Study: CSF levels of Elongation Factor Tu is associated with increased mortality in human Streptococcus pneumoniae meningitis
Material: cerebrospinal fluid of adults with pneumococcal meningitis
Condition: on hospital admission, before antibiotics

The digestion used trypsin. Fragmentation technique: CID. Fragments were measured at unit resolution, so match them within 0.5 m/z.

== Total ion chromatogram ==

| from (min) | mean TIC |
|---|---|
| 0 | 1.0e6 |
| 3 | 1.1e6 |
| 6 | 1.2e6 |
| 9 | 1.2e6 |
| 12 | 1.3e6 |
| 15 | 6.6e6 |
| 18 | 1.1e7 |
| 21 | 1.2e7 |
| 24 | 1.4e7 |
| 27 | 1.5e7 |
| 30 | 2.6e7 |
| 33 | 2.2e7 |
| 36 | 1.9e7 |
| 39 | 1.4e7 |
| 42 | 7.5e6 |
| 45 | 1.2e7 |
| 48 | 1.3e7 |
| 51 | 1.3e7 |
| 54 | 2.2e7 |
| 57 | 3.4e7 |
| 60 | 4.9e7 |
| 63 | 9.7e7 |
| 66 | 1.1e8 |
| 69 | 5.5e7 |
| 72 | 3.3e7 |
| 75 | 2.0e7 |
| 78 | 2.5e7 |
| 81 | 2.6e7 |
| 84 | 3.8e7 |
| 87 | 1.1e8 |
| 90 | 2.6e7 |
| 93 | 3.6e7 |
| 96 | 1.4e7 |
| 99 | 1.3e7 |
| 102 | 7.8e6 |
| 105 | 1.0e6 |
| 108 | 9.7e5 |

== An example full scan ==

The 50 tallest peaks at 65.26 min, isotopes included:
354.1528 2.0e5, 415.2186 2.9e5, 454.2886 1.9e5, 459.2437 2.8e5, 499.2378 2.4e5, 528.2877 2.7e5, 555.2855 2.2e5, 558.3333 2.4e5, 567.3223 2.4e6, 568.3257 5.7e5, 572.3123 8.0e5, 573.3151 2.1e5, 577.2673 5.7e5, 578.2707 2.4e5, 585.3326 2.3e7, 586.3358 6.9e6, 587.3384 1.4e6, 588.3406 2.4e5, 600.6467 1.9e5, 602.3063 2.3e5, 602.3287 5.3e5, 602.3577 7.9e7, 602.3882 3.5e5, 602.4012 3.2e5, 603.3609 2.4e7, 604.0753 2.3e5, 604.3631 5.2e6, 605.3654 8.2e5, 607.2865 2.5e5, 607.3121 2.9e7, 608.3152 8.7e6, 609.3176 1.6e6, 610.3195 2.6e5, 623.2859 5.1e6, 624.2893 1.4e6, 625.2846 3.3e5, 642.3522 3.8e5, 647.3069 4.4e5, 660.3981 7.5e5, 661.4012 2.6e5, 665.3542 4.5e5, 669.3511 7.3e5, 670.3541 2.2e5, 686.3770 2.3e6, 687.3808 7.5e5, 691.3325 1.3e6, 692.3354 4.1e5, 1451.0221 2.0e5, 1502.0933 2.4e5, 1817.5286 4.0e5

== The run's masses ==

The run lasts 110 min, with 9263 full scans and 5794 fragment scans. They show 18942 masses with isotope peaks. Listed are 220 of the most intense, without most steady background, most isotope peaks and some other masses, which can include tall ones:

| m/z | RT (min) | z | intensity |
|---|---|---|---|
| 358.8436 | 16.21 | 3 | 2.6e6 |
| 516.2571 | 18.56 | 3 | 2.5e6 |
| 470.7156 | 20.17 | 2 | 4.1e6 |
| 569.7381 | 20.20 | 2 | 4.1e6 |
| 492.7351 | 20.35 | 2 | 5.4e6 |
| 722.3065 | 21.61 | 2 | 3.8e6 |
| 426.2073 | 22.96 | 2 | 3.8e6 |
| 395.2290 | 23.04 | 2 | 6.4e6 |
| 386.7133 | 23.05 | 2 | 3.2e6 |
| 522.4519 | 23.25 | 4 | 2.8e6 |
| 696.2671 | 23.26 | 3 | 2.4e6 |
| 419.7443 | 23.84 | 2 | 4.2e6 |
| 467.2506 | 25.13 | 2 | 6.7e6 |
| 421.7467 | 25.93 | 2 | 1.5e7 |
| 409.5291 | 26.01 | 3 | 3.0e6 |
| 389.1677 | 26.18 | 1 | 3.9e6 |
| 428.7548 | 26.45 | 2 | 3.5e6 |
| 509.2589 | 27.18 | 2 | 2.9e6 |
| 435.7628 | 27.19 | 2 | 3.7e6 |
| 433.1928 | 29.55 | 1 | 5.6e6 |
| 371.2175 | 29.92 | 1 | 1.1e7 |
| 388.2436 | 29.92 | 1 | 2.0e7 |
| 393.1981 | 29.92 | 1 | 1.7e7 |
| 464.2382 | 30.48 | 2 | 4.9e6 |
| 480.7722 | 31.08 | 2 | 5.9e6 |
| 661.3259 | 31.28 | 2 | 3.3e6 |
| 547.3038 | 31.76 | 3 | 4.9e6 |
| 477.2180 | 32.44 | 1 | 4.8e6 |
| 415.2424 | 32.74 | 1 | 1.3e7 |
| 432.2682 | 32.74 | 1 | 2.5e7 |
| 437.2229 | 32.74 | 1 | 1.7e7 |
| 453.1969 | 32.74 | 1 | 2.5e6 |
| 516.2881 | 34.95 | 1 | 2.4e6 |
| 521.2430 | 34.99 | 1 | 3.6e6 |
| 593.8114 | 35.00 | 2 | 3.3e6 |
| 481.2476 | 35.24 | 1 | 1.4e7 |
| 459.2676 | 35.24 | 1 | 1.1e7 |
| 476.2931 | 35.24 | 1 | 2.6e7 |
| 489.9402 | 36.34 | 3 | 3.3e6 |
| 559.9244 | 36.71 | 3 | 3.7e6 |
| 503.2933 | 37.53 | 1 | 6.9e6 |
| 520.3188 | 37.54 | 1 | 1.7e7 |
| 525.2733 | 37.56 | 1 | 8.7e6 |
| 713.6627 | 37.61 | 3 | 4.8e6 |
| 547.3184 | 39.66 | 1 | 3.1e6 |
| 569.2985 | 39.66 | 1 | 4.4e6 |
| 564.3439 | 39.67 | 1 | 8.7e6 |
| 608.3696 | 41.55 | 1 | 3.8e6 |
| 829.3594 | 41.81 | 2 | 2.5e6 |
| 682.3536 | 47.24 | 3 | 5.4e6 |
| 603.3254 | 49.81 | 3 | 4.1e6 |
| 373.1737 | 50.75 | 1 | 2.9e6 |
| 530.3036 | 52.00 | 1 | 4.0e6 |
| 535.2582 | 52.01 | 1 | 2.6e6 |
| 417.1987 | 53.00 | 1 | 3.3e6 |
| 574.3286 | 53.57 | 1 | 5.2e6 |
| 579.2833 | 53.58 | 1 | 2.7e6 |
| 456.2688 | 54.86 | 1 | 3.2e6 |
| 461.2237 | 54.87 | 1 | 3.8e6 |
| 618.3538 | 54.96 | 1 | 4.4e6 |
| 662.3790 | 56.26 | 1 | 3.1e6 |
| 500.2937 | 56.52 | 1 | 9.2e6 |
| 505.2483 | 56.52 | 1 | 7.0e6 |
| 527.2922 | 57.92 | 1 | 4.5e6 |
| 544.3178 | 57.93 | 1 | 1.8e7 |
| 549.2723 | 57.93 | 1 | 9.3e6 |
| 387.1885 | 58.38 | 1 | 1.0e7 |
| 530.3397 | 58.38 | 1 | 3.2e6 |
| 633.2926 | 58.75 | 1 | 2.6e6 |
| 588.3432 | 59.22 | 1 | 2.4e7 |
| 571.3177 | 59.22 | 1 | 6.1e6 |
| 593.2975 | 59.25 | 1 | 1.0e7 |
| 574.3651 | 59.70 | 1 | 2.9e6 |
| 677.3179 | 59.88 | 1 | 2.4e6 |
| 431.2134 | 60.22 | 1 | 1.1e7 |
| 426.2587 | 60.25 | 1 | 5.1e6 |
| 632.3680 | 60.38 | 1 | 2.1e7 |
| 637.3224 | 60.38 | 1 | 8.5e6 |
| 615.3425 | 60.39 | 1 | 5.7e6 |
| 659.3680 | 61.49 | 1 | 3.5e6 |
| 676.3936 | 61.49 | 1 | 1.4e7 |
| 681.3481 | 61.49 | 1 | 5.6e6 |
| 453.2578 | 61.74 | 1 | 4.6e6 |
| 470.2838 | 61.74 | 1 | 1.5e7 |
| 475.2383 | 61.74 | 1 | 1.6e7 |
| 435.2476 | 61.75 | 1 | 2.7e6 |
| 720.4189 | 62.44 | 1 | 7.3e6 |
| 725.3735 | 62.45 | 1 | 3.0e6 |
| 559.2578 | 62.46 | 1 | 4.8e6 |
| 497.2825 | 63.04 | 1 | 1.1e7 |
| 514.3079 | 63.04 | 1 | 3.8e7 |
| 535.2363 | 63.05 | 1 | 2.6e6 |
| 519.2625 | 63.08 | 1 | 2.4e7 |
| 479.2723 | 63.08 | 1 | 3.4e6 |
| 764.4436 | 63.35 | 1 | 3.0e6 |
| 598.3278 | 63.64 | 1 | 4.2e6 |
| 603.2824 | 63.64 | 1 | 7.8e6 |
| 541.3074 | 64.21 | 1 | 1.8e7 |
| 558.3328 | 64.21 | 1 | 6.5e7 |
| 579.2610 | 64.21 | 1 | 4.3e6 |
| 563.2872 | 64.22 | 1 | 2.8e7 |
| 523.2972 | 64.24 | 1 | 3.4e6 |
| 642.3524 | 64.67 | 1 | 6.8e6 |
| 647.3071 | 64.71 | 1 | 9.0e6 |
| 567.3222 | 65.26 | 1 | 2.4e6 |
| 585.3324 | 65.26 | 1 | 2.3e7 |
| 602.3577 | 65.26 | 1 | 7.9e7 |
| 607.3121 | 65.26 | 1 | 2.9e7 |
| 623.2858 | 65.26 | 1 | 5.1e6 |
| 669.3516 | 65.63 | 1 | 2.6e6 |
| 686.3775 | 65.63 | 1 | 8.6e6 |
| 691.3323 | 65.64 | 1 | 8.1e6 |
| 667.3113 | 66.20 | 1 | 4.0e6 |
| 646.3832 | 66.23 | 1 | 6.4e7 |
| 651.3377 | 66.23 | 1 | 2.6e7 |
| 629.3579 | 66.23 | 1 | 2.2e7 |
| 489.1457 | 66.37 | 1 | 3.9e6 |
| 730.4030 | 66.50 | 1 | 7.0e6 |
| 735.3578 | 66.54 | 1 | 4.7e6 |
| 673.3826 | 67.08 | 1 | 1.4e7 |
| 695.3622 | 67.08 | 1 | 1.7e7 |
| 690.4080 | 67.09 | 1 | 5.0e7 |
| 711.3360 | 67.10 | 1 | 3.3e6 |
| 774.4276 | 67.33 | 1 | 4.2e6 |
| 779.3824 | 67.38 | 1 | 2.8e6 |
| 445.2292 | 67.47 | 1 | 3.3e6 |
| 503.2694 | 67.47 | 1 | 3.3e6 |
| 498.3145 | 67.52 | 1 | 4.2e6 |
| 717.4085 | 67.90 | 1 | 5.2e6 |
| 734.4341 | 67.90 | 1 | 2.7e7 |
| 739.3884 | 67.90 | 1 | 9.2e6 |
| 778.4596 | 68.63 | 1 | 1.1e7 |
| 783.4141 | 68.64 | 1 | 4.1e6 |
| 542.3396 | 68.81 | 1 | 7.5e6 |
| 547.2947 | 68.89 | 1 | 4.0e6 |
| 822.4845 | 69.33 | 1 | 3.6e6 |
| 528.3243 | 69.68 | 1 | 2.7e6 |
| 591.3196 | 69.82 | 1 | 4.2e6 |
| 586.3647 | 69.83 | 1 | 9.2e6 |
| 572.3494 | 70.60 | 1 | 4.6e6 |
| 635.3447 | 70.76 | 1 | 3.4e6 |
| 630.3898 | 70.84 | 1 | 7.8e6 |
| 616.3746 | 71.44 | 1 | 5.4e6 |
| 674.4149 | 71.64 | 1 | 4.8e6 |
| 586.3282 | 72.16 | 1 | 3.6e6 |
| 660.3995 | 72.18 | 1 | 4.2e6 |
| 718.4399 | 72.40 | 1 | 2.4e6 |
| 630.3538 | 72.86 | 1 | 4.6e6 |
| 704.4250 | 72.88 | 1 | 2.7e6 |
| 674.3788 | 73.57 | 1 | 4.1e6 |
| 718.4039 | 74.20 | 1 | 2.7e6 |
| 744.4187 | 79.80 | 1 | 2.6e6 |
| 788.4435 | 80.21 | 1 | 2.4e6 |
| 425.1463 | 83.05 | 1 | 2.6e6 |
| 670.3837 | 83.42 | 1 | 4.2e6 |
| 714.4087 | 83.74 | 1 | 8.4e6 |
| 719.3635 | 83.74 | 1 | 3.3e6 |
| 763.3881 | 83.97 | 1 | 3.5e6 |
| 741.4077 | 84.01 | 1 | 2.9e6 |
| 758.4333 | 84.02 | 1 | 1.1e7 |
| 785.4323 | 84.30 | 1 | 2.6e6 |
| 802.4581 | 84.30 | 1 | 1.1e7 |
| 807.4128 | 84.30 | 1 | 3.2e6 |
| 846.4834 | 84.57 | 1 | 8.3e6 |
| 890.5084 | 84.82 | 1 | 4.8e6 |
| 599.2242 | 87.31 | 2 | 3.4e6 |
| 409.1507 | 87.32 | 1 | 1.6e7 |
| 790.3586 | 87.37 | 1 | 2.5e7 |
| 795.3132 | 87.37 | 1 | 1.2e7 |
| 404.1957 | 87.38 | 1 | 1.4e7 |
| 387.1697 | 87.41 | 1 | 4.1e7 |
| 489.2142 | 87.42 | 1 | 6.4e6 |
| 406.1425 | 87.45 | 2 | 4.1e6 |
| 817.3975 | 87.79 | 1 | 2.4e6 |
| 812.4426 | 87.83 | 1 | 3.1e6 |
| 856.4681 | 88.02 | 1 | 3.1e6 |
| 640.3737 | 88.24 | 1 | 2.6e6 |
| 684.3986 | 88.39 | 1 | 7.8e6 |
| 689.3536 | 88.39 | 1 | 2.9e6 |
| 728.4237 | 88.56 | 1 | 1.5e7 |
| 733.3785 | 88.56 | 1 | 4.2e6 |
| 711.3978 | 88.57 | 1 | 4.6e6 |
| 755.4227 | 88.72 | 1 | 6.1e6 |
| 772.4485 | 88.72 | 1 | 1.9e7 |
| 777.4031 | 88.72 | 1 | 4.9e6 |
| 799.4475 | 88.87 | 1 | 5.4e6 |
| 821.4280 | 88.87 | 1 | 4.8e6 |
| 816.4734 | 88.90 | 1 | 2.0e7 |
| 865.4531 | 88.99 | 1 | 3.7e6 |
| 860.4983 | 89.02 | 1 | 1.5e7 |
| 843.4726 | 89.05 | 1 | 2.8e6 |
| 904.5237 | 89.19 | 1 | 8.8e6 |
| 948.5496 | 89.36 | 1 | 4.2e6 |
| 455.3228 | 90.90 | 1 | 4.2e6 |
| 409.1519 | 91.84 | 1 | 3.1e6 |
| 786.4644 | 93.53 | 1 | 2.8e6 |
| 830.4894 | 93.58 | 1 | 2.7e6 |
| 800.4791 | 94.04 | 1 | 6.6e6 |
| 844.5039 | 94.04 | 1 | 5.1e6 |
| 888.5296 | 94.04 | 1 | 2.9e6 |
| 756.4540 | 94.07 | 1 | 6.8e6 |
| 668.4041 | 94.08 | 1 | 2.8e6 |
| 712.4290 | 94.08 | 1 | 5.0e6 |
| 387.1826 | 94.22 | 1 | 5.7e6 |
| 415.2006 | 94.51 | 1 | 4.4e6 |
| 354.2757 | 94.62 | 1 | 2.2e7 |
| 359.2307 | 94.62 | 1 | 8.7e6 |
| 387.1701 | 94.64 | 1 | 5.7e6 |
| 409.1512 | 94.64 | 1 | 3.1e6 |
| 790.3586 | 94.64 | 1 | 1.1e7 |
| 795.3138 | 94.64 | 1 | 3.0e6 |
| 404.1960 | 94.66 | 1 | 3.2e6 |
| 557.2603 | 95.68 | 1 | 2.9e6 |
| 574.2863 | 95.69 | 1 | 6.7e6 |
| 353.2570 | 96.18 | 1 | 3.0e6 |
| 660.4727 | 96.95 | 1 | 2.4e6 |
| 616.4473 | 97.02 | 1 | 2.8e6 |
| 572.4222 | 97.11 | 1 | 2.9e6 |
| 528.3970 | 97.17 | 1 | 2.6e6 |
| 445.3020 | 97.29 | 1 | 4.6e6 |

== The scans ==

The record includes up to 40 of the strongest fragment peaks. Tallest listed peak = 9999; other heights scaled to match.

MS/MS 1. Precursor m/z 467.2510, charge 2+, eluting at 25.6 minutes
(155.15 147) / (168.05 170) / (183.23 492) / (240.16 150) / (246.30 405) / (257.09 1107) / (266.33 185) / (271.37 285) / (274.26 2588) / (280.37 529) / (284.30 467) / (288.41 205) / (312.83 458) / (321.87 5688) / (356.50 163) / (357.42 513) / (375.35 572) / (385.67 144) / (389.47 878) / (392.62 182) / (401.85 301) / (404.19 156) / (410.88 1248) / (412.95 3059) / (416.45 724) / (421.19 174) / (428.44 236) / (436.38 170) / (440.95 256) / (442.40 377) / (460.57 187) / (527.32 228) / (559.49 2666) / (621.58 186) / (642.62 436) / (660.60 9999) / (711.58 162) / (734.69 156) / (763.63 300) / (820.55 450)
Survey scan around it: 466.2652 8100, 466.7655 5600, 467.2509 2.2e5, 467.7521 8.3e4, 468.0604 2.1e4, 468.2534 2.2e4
Match: LC(cam)TVATLR (99%)
What each peak is: 660.60 [y6], 321.87 [y6-H2O++], 559.49 [y5], 274.26 [b2], 410.88 [y7++], 389.47 [y3], 375.35 [b3], 280.37 [y5++], 357.42 [b3-H2O], 820.55 [y7], 642.62 [y6-H2O], 246.30 [a2], 442.40 [y4-H2O], 401.85 [y7-H2O++], 527.32 [b5-H2O], 288.41 [y2]

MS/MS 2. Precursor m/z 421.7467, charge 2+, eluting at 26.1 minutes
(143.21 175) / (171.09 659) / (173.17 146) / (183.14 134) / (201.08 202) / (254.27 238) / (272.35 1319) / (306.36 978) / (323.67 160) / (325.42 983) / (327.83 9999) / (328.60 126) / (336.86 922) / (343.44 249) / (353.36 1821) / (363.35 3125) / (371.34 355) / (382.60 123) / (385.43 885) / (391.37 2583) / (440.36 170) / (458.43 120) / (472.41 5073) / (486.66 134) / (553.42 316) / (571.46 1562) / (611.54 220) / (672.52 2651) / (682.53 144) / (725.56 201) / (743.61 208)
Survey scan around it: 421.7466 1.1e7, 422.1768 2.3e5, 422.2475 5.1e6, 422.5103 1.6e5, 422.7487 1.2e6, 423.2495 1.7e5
Match: VATVSLPR (99%)
What each peak is: 327.83 [y6-H2O++], 472.41 [y4], 363.35 [y7-H2O++], 672.52 [y6], 353.36 [b4-H2O], 571.46 [y5 or b6], 272.35 [y2 or b3], 336.86 [y6++], 385.43 [y3], 171.09 [b2], 371.34 [b4], 343.44 [a4], 743.61 [y7], 725.56 [y7-H2O], 143.21 [a2], 440.36 [b5-H2O]

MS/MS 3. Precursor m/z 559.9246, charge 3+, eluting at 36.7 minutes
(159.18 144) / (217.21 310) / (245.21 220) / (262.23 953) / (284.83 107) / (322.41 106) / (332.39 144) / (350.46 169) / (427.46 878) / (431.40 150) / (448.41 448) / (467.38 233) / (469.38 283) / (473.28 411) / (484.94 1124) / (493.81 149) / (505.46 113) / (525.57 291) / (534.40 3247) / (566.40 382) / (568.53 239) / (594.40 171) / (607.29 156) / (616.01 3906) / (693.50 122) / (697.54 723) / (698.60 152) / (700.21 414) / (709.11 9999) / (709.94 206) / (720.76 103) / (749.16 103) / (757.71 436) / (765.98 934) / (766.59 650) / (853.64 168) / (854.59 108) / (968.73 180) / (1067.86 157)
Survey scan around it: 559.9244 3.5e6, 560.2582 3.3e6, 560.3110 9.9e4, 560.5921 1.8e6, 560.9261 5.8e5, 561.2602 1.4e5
Match: FNWYVDGVEVHNAK (99%)
What each peak is: 709.11 [y12++], 616.01 [y11++], 534.40 [y10++], 484.94 [y9++], 262.23 [b2], 765.98 [y13++], 427.46 [y8++], 697.54 [y6], 448.41 [b3], 700.21 [y12-H2O++], 473.28 [y12+++], 525.57 [y10-H2O++], 469.38 [y4], 568.53 [y5], 245.21 [b2-NH3], 853.64 [y8], 698.60 [y6 isotope], 332.39 [y3], 854.59 [y8 isotope]

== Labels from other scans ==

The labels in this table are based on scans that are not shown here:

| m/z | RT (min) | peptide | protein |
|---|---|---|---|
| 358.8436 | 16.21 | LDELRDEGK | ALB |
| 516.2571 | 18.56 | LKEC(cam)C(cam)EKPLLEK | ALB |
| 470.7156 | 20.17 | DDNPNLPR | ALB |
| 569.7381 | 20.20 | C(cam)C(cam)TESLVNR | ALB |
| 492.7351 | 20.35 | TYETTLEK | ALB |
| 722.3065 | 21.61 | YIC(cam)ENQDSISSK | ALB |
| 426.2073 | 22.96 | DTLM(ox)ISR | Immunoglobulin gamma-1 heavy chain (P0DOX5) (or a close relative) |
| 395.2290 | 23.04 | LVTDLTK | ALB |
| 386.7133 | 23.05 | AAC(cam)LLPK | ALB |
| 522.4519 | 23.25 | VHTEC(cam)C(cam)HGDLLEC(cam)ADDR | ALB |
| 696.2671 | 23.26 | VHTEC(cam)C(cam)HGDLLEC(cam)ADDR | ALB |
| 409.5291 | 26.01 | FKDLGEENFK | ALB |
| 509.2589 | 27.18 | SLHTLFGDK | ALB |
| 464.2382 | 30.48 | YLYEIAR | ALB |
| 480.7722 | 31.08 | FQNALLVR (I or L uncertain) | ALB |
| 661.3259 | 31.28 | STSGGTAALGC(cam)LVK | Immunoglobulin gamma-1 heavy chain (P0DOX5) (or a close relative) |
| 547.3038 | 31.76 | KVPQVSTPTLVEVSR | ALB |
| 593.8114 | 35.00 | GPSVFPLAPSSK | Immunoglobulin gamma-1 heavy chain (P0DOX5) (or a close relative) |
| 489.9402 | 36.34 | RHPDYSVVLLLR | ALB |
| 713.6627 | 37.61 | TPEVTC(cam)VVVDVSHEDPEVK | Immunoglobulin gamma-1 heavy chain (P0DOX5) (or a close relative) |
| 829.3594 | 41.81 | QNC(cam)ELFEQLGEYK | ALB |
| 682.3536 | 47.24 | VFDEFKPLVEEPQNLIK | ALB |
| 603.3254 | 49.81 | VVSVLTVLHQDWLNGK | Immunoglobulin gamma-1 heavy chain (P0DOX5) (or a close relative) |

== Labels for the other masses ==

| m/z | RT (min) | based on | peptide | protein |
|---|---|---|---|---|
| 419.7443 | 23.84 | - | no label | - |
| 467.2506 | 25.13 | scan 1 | LC(cam)TVATLR | ALB |
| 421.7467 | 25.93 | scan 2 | VATVSLPR | Trypsin (P00761) of Sus scrofa, a contaminant |
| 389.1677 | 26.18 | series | probably a PEG-type polymer or detergent, one of a series 44.026 Da apart in neutral mass | - |
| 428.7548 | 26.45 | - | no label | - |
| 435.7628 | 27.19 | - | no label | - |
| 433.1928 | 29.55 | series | probably a PEG-type polymer or detergent, one of a series 44.026 Da apart in neutral mass | - |
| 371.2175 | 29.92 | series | probably a PEG-type polymer or detergent, one of a series 44.026 Da apart in neutral mass | - |
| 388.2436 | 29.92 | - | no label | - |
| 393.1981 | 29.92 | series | probably a PEG-type polymer or detergent, one of a series 44.026 Da apart in neutral mass | - |
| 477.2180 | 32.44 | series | probably a PEG-type polymer or detergent, one of a series 44.026 Da apart in neutral mass | - |
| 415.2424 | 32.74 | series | probably a PEG-type polymer or detergent, one of a series 44.026 Da apart in neutral mass | - |
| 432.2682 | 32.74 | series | probably a PEG-type polymer or detergent, one of a series 44.026 Da apart in neutral mass | - |
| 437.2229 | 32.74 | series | probably a PEG-type polymer or detergent, one of a series 44.026 Da apart in neutral mass | - |
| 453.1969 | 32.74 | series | probably a PEG-type polymer or detergent, one of a series 44.026 Da apart in neutral mass | - |
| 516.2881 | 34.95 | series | probably a PEG-type polymer or detergent, one of a series 44.026 Da apart in neutral mass | - |
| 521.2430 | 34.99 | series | probably a PEG-type polymer or detergent, one of a series 44.026 Da apart in neutral mass | - |
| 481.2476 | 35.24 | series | probably a PEG-type polymer or detergent, one of a series 44.026 Da apart in neutral mass | - |
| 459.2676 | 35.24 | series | probably a PEG-type polymer or detergent, one of a series 44.026 Da apart in neutral mass | - |
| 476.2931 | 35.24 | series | probably a PEG-type polymer or detergent, one of a series 44.026 Da apart in neutral mass | - |
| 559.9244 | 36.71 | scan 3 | FNWYVDGVEVHNAK | Immunoglobulin gamma-1 heavy chain (P0DOX5) (or a close relative) |
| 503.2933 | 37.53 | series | probably a PEG-type polymer or detergent, one of a series 44.026 Da apart in neutral mass | - |
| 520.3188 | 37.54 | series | probably a PEG-type polymer or detergent, one of a series 44.026 Da apart in neutral mass | - |
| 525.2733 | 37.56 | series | probably a PEG-type polymer or detergent, one of a series 44.026 Da apart in neutral mass | - |
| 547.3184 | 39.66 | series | probably a PEG-type polymer or detergent, one of a series 44.026 Da apart in neutral mass | - |
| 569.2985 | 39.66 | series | probably a PEG-type polymer or detergent, one of a series 44.026 Da apart in neutral mass | - |
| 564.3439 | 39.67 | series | probably a PEG-type polymer or detergent, one of a series 44.026 Da apart in neutral mass | - |
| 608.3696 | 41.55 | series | probably a PEG-type polymer or detergent, one of a series 44.026 Da apart in neutral mass | - |
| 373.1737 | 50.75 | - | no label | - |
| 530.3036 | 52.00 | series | probably a PEG-type polymer or detergent, one of a series 44.026 Da apart in neutral mass | - |
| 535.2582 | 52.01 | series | probably a PEG-type polymer or detergent, one of a series 44.026 Da apart in neutral mass | - |
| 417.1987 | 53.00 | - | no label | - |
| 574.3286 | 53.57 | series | probably a PEG-type polymer or detergent, one of a series 44.026 Da apart in neutral mass | - |
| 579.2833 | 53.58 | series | probably a PEG-type polymer or detergent, one of a series 44.026 Da apart in neutral mass | - |
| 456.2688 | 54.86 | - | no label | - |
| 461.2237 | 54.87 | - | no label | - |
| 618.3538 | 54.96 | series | probably a PEG-type polymer or detergent, one of a series 44.026 Da apart in neutral mass | - |
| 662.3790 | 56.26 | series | probably a PEG-type polymer or detergent, one of a series 44.026 Da apart in neutral mass | - |
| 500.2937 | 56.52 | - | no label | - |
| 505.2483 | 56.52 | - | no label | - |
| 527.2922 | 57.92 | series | probably a PEG-type polymer or detergent, one of a series 44.026 Da apart in neutral mass | - |
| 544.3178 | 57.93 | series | probably a PEG-type polymer or detergent, one of a series 44.026 Da apart in neutral mass | - |
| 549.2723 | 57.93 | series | probably a PEG-type polymer or detergent, one of a series 44.026 Da apart in neutral mass | - |
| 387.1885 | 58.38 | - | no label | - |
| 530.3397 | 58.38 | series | probably a PEG-type polymer or detergent, one of a series 44.026 Da apart in neutral mass | - |
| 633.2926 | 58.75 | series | probably a PEG-type polymer or detergent, one of a series 44.026 Da apart in neutral mass | - |
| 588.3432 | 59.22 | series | probably a PEG-type polymer or detergent, one of a series 44.026 Da apart in neutral mass | - |
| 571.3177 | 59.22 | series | probably a PEG-type polymer or detergent, one of a series 44.026 Da apart in neutral mass | - |
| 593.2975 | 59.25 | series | probably a PEG-type polymer or detergent, one of a series 44.026 Da apart in neutral mass | - |
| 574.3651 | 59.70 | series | probably a PEG-type polymer or detergent, one of a series 44.026 Da apart in neutral mass | - |
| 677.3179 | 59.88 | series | probably a PEG-type polymer or detergent, one of a series 44.026 Da apart in neutral mass | - |
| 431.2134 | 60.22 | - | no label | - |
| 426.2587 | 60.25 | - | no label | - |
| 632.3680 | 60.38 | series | probably a PEG-type polymer or detergent, one of a series 44.026 Da apart in neutral mass | - |
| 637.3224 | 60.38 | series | probably a PEG-type polymer or detergent, one of a series 44.026 Da apart in neutral mass | - |
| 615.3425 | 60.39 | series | probably a PEG-type polymer or detergent, one of a series 44.026 Da apart in neutral mass | - |
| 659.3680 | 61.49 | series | probably a PEG-type polymer or detergent, one of a series 44.026 Da apart in neutral mass | - |
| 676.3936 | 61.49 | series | probably a PEG-type polymer or detergent, one of a series 44.026 Da apart in neutral mass | - |
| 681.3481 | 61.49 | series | probably a PEG-type polymer or detergent, one of a series 44.026 Da apart in neutral mass | - |
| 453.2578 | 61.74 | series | probably a PEG-type polymer or detergent, one of a series 44.026 Da apart in neutral mass | - |
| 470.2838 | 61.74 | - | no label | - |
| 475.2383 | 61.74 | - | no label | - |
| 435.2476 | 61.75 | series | probably a PEG-type polymer or detergent, one of a series 44.026 Da apart in neutral mass | - |
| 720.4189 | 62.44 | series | probably a PEG-type polymer or detergent, one of a series 44.026 Da apart in neutral mass | - |
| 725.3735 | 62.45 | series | probably a PEG-type polymer or detergent, one of a series 44.026 Da apart in neutral mass | - |
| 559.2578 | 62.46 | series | probably a PEG-type polymer or detergent, one of a series 44.026 Da apart in neutral mass | - |
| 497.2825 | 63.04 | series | probably a PEG-type polymer or detergent, one of a series 44.026 Da apart in neutral mass | - |
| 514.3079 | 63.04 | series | probably a PEG-type polymer or detergent, one of a series 44.026 Da apart in neutral mass | - |
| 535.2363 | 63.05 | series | probably a PEG-type polymer or detergent, one of a series 44.026 Da apart in neutral mass | - |
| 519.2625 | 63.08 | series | probably a PEG-type polymer or detergent, one of a series 44.026 Da apart in neutral mass | - |
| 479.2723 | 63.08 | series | probably a PEG-type polymer or detergent, one of a series 44.026 Da apart in neutral mass | - |
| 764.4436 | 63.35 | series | probably a PEG-type polymer or detergent, one of a series 44.026 Da apart in neutral mass | - |
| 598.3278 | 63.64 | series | probably a PEG-type polymer or detergent, one of a series 44.026 Da apart in neutral mass | - |
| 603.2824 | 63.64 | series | probably a PEG-type polymer or detergent, one of a series 44.026 Da apart in neutral mass | - |
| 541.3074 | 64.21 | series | probably a PEG-type polymer or detergent, one of a series 44.026 Da apart in neutral mass | - |
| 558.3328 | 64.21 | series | probably a PEG-type polymer or detergent, one of a series 44.026 Da apart in neutral mass | - |
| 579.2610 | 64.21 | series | probably a PEG-type polymer or detergent, one of a series 44.026 Da apart in neutral mass | - |
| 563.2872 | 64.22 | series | probably a PEG-type polymer or detergent, one of a series 44.026 Da apart in neutral mass | - |
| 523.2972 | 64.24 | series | probably a PEG-type polymer or detergent, one of a series 44.026 Da apart in neutral mass | - |
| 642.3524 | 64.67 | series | probably a PEG-type polymer or detergent, one of a series 44.026 Da apart in neutral mass | - |
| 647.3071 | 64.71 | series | probably a PEG-type polymer or detergent, one of a series 44.026 Da apart in neutral mass | - |
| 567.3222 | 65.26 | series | probably a PEG-type polymer or detergent, one of a series 44.026 Da apart in neutral mass | - |
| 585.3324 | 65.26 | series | probably a PEG-type polymer or detergent, one of a series 44.026 Da apart in neutral mass | - |
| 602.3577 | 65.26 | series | probably a PEG-type polymer or detergent, one of a series 44.026 Da apart in neutral mass | - |
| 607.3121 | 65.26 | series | probably a PEG-type polymer or detergent, one of a series 44.026 Da apart in neutral mass | - |
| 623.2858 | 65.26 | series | probably a PEG-type polymer or detergent, one of a series 44.026 Da apart in neutral mass | - |
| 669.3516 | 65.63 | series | probably a PEG-type polymer or detergent, one of a series 44.026 Da apart in neutral mass | - |
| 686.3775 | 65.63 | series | probably a PEG-type polymer or detergent, one of a series 44.026 Da apart in neutral mass | - |
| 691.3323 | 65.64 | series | probably a PEG-type polymer or detergent, one of a series 44.026 Da apart in neutral mass | - |
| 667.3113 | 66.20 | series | probably a PEG-type polymer or detergent, one of a series 44.026 Da apart in neutral mass | - |
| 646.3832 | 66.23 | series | probably a PEG-type polymer or detergent, one of a series 44.026 Da apart in neutral mass | - |
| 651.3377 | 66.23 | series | probably a PEG-type polymer or detergent, one of a series 44.026 Da apart in neutral mass | - |
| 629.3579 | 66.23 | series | probably a PEG-type polymer or detergent, one of a series 44.026 Da apart in neutral mass | - |
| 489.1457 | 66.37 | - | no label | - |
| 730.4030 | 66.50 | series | probably a PEG-type polymer or detergent, one of a series 44.026 Da apart in neutral mass | - |
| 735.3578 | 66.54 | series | probably a PEG-type polymer or detergent, one of a series 44.026 Da apart in neutral mass | - |
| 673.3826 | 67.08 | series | probably a PEG-type polymer or detergent, one of a series 44.026 Da apart in neutral mass | - |
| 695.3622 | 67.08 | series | probably a PEG-type polymer or detergent, one of a series 44.026 Da apart in neutral mass | - |
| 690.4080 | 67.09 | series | probably a PEG-type polymer or detergent, one of a series 44.026 Da apart in neutral mass | - |
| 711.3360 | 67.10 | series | probably a PEG-type polymer or detergent, one of a series 44.026 Da apart in neutral mass | - |
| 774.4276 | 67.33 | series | probably a PEG-type polymer or detergent, one of a series 44.026 Da apart in neutral mass | - |
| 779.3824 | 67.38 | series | probably a PEG-type polymer or detergent, one of a series 44.026 Da apart in neutral mass | - |
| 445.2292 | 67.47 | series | probably a PEG-type polymer or detergent, one of a series 44.026 Da apart in neutral mass | - |
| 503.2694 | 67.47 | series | probably a PEG-type polymer or detergent, one of a series 44.026 Da apart in neutral mass | - |
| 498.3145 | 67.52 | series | probably a PEG-type polymer or detergent, one of a series 44.026 Da apart in neutral mass | - |
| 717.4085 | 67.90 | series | probably a PEG-type polymer or detergent, one of a series 44.026 Da apart in neutral mass | - |
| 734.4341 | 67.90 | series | probably a PEG-type polymer or detergent, one of a series 44.026 Da apart in neutral mass | - |
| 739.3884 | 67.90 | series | probably a PEG-type polymer or detergent, one of a series 44.026 Da apart in neutral mass | - |
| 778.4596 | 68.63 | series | probably a PEG-type polymer or detergent, one of a series 44.026 Da apart in neutral mass | - |
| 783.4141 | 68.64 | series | probably a PEG-type polymer or detergent, one of a series 44.026 Da apart in neutral mass | - |
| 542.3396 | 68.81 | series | probably a PEG-type polymer or detergent, one of a series 44.026 Da apart in neutral mass | - |
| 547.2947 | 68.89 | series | probably a PEG-type polymer or detergent, one of a series 44.026 Da apart in neutral mass | - |
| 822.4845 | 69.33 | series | probably a PEG-type polymer or detergent, one of a series 44.026 Da apart in neutral mass | - |
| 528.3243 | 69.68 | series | probably a PEG-type polymer or detergent, one of a series 44.026 Da apart in neutral mass | - |
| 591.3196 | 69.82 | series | probably a PEG-type polymer or detergent, one of a series 44.026 Da apart in neutral mass | - |
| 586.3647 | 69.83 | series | probably a PEG-type polymer or detergent, one of a series 44.026 Da apart in neutral mass | - |
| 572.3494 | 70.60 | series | probably a PEG-type polymer or detergent, one of a series 44.026 Da apart in neutral mass | - |
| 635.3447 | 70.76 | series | probably a PEG-type polymer or detergent, one of a series 44.026 Da apart in neutral mass | - |
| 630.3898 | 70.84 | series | probably a PEG-type polymer or detergent, one of a series 44.026 Da apart in neutral mass | - |
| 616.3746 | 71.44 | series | probably a PEG-type polymer or detergent, one of a series 44.026 Da apart in neutral mass | - |
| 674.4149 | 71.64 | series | probably a PEG-type polymer or detergent, one of a series 44.026 Da apart in neutral mass | - |
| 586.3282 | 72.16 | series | probably a PEG-type polymer or detergent, one of a series 44.026 Da apart in neutral mass | - |
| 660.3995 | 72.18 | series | probably a PEG-type polymer or detergent, one of a series 44.026 Da apart in neutral mass | - |
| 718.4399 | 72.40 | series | probably a PEG-type polymer or detergent, one of a series 44.026 Da apart in neutral mass | - |
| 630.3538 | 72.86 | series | probably a PEG-type polymer or detergent, one of a series 44.026 Da apart in neutral mass | - |
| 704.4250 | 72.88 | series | probably a PEG-type polymer or detergent, one of a series 44.026 Da apart in neutral mass | - |
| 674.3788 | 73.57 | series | probably a PEG-type polymer or detergent, one of a series 44.026 Da apart in neutral mass | - |
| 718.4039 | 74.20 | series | probably a PEG-type polymer or detergent, one of a series 44.026 Da apart in neutral mass | - |
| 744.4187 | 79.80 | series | probably a PEG-type polymer or detergent, one of a series 44.026 Da apart in neutral mass | - |
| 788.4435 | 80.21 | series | probably a PEG-type polymer or detergent, one of a series 44.026 Da apart in neutral mass | - |
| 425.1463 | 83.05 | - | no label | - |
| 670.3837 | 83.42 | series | probably a PEG-type polymer or detergent, one of a series 44.026 Da apart in neutral mass | - |
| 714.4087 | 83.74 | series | probably a PEG-type polymer or detergent, one of a series 44.026 Da apart in neutral mass | - |
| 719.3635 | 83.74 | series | probably a PEG-type polymer or detergent, one of a series 44.026 Da apart in neutral mass | - |
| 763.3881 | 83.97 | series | probably a PEG-type polymer or detergent, one of a series 44.026 Da apart in neutral mass | - |
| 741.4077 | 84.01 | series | probably a PEG-type polymer or detergent, one of a series 44.026 Da apart in neutral mass | - |
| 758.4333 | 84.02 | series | probably a PEG-type polymer or detergent, one of a series 44.026 Da apart in neutral mass | - |
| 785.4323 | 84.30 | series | probably a PEG-type polymer or detergent, one of a series 44.026 Da apart in neutral mass | - |
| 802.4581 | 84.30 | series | probably a PEG-type polymer or detergent, one of a series 44.026 Da apart in neutral mass | - |
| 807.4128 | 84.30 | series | probably a PEG-type polymer or detergent, one of a series 44.026 Da apart in neutral mass | - |
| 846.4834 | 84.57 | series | probably a PEG-type polymer or detergent, one of a series 44.026 Da apart in neutral mass | - |
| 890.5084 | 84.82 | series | probably a PEG-type polymer or detergent, one of a series 44.026 Da apart in neutral mass | - |
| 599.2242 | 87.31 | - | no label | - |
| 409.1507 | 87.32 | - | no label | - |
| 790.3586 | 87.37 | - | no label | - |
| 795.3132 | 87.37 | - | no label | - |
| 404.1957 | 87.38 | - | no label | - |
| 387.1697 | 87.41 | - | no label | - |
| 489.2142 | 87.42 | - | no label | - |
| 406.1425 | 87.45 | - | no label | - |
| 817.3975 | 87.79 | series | probably a PEG-type polymer or detergent, one of a series 44.026 Da apart in neutral mass | - |
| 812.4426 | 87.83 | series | probably a PEG-type polymer or detergent, one of a series 44.026 Da apart in neutral mass | - |
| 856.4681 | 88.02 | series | probably a PEG-type polymer or detergent, one of a series 44.026 Da apart in neutral mass | - |
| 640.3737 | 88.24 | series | probably a PEG-type polymer or detergent, one of a series 44.026 Da apart in neutral mass | - |
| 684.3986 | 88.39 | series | probably a PEG-type polymer or detergent, one of a series 44.026 Da apart in neutral mass | - |
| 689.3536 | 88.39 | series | probably a PEG-type polymer or detergent, one of a series 44.026 Da apart in neutral mass | - |
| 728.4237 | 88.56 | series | probably a PEG-type polymer or detergent, one of a series 44.026 Da apart in neutral mass | - |
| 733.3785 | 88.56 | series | probably a PEG-type polymer or detergent, one of a series 44.026 Da apart in neutral mass | - |
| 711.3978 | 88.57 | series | probably a PEG-type polymer or detergent, one of a series 44.026 Da apart in neutral mass | - |
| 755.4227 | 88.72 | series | probably a PEG-type polymer or detergent, one of a series 44.026 Da apart in neutral mass | - |
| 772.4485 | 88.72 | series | probably a PEG-type polymer or detergent, one of a series 44.026 Da apart in neutral mass | - |
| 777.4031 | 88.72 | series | probably a PEG-type polymer or detergent, one of a series 44.026 Da apart in neutral mass | - |
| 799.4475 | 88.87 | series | probably a PEG-type polymer or detergent, one of a series 44.026 Da apart in neutral mass | - |
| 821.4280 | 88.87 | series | probably a PEG-type polymer or detergent, one of a series 44.026 Da apart in neutral mass | - |
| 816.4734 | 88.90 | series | probably a PEG-type polymer or detergent, one of a series 44.026 Da apart in neutral mass | - |
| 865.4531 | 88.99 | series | probably a PEG-type polymer or detergent, one of a series 44.026 Da apart in neutral mass | - |
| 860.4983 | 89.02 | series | probably a PEG-type polymer or detergent, one of a series 44.026 Da apart in neutral mass | - |
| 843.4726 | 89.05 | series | probably a PEG-type polymer or detergent, one of a series 44.026 Da apart in neutral mass | - |
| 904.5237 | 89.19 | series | probably a PEG-type polymer or detergent, one of a series 44.026 Da apart in neutral mass | - |
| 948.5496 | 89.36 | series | probably a PEG-type polymer or detergent, one of a series 44.026 Da apart in neutral mass | - |
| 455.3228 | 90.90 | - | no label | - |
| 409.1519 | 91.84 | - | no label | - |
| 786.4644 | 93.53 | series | probably a PEG-type polymer or detergent, one of a series 44.026 Da apart in neutral mass | - |
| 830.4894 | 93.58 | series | probably a PEG-type polymer or detergent, one of a series 44.026 Da apart in neutral mass | - |
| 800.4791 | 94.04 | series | probably a PEG-type polymer or detergent, one of a series 44.026 Da apart in neutral mass | - |
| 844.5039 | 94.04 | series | probably a PEG-type polymer or detergent, one of a series 44.026 Da apart in neutral mass | - |
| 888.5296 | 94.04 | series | probably a PEG-type polymer or detergent, one of a series 44.026 Da apart in neutral mass | - |
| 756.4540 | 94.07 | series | probably a PEG-type polymer or detergent, one of a series 44.026 Da apart in neutral mass | - |
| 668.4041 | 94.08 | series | probably a PEG-type polymer or detergent, one of a series 44.026 Da apart in neutral mass | - |
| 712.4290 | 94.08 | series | probably a PEG-type polymer or detergent, one of a series 44.026 Da apart in neutral mass | - |
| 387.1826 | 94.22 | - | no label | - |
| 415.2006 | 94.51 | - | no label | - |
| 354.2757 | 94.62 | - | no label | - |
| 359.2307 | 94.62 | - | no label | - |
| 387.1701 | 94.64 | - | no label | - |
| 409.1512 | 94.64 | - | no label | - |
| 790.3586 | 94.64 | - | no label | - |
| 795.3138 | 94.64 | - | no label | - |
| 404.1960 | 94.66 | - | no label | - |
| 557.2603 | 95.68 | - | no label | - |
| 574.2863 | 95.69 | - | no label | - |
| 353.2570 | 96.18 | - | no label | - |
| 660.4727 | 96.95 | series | probably a PEG-type polymer or detergent, one of a series 44.026 Da apart in neutral mass | - |
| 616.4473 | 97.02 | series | probably a PEG-type polymer or detergent, one of a series 44.026 Da apart in neutral mass | - |
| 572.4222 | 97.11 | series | probably a PEG-type polymer or detergent, one of a series 44.026 Da apart in neutral mass | - |
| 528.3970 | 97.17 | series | probably a PEG-type polymer or detergent, one of a series 44.026 Da apart in neutral mass | - |
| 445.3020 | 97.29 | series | probably a PEG-type polymer or detergent, one of a series 44.026 Da apart in neutral mass | - |

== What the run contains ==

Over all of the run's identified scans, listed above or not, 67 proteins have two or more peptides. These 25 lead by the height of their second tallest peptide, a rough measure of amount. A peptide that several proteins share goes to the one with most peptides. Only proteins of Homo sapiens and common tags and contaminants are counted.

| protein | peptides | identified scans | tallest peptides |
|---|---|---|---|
| Albumin (ALB, P02768) | 99 | 418 | 7.0e6 6.7e6 6.4e6 |
| Immunoglobulin gamma-1 heavy chain (P0DOX5) | 38 | 151 | 4.8e6 4.1e6 3.8e6 |
| Immunoglobulin kappa light chain (P0DOX7) | 11 | 60 | 1.9e6 1.0e6 5.2e5 |
| Haptoglobin (HP, P00738) | 30 | 73 | 7.9e5 7.7e5 6.7e5 |
| Immunoglobulin lambda-1 light chain (P0DOX8) (or a close relative) | 10 | 30 | 2.0e6 6.8e5 3.5e5 |
| Alpha-1-antitrypsin (SERPINA1, P01009) | 24 | 44 | 5.7e5 4.6e5 4.3e5 |
| Trypsin (P00761, Sus scrofa), a common contaminant | 6 | 16 | 1.5e7 4.1e5 1.7e5 |
| Alpha-1-acid glycoprotein 1 (ORM1, P02763) | 7 | 22 | 6.5e5 3.8e5 3.2e5 |
| Immunoglobulin heavy constant gamma 3 (IGHG3, P01860) | 6 | 21 | 5.4e5 3.2e5 3.1e5 |
| Serotransferrin (TF, P02787) | 33 | 61 | 3.2e5 2.4e5 2.3e5 |
| Apolipoprotein A-I (APOA1, P02647) | 14 | 23 | 2.2e5 2.2e5 1.3e5 |
| Immunoglobulin heavy constant mu (IGHM, P01871) | 14 | 22 | 2.3e5 1.6e5 1.5e5 |
| Alpha-1-antichymotrypsin (SERPINA3, P01011) | 10 | 13 | 1.5e5 1.3e5 1.0e5 |
| Immunoglobulin heavy constant alpha 1 (IGHA1, P01876) | 12 | 22 | 1.4e5 1.2e5 1.1e5 |
| Neutrophil defensin 3 (DEFA3, P59666) (or a close relative) | 2 | 3 | 3.0e5 1.2e5 |
| Hemopexin (HPX, P02790) | 15 | 21 | 1.1e5 1.1e5 1.0e5 |
| Immunoglobulin kappa variable 1-39 (IGKV1-39, P01597) (or a close relative) | 4 | 5 | 1.4e5 1.1e5 1.8e4 |
| Lactotransferrin (LTF, P02788) | 25 | 29 | 9.8e4 9.6e4 9.4e4 |
| Fibrinogen alpha chain (FGA, P02671) | 12 | 15 | 1.1e5 9.3e4 9.0e4 |
| Vitamin D-binding protein (GC, P02774) | 9 | 11 | 1.2e5 9.2e4 6.6e4 |
| Immunoglobulin lambda constant 2 (IGLC2, P0DOY2) (or a close relative) | 2 | 10 | 1.5e5 8.7e4 |
| Complement C3 (C3, P01024) | 42 | 50 | 9.0e4 8.5e4 7.7e4 |
| Alpha-1-acid glycoprotein 2 (ORM2, P19652) | 4 | 5 | 1.1e5 7.9e4 3.5e4 |
| Fibrinogen beta chain (FGB, P02675) | 12 | 15 | 8.6e4 7.6e4 7.1e4 |
| Fibrinogen gamma chain (FGG, P02679) | 10 | 12 | 9.5e4 7.5e4 7.2e4 |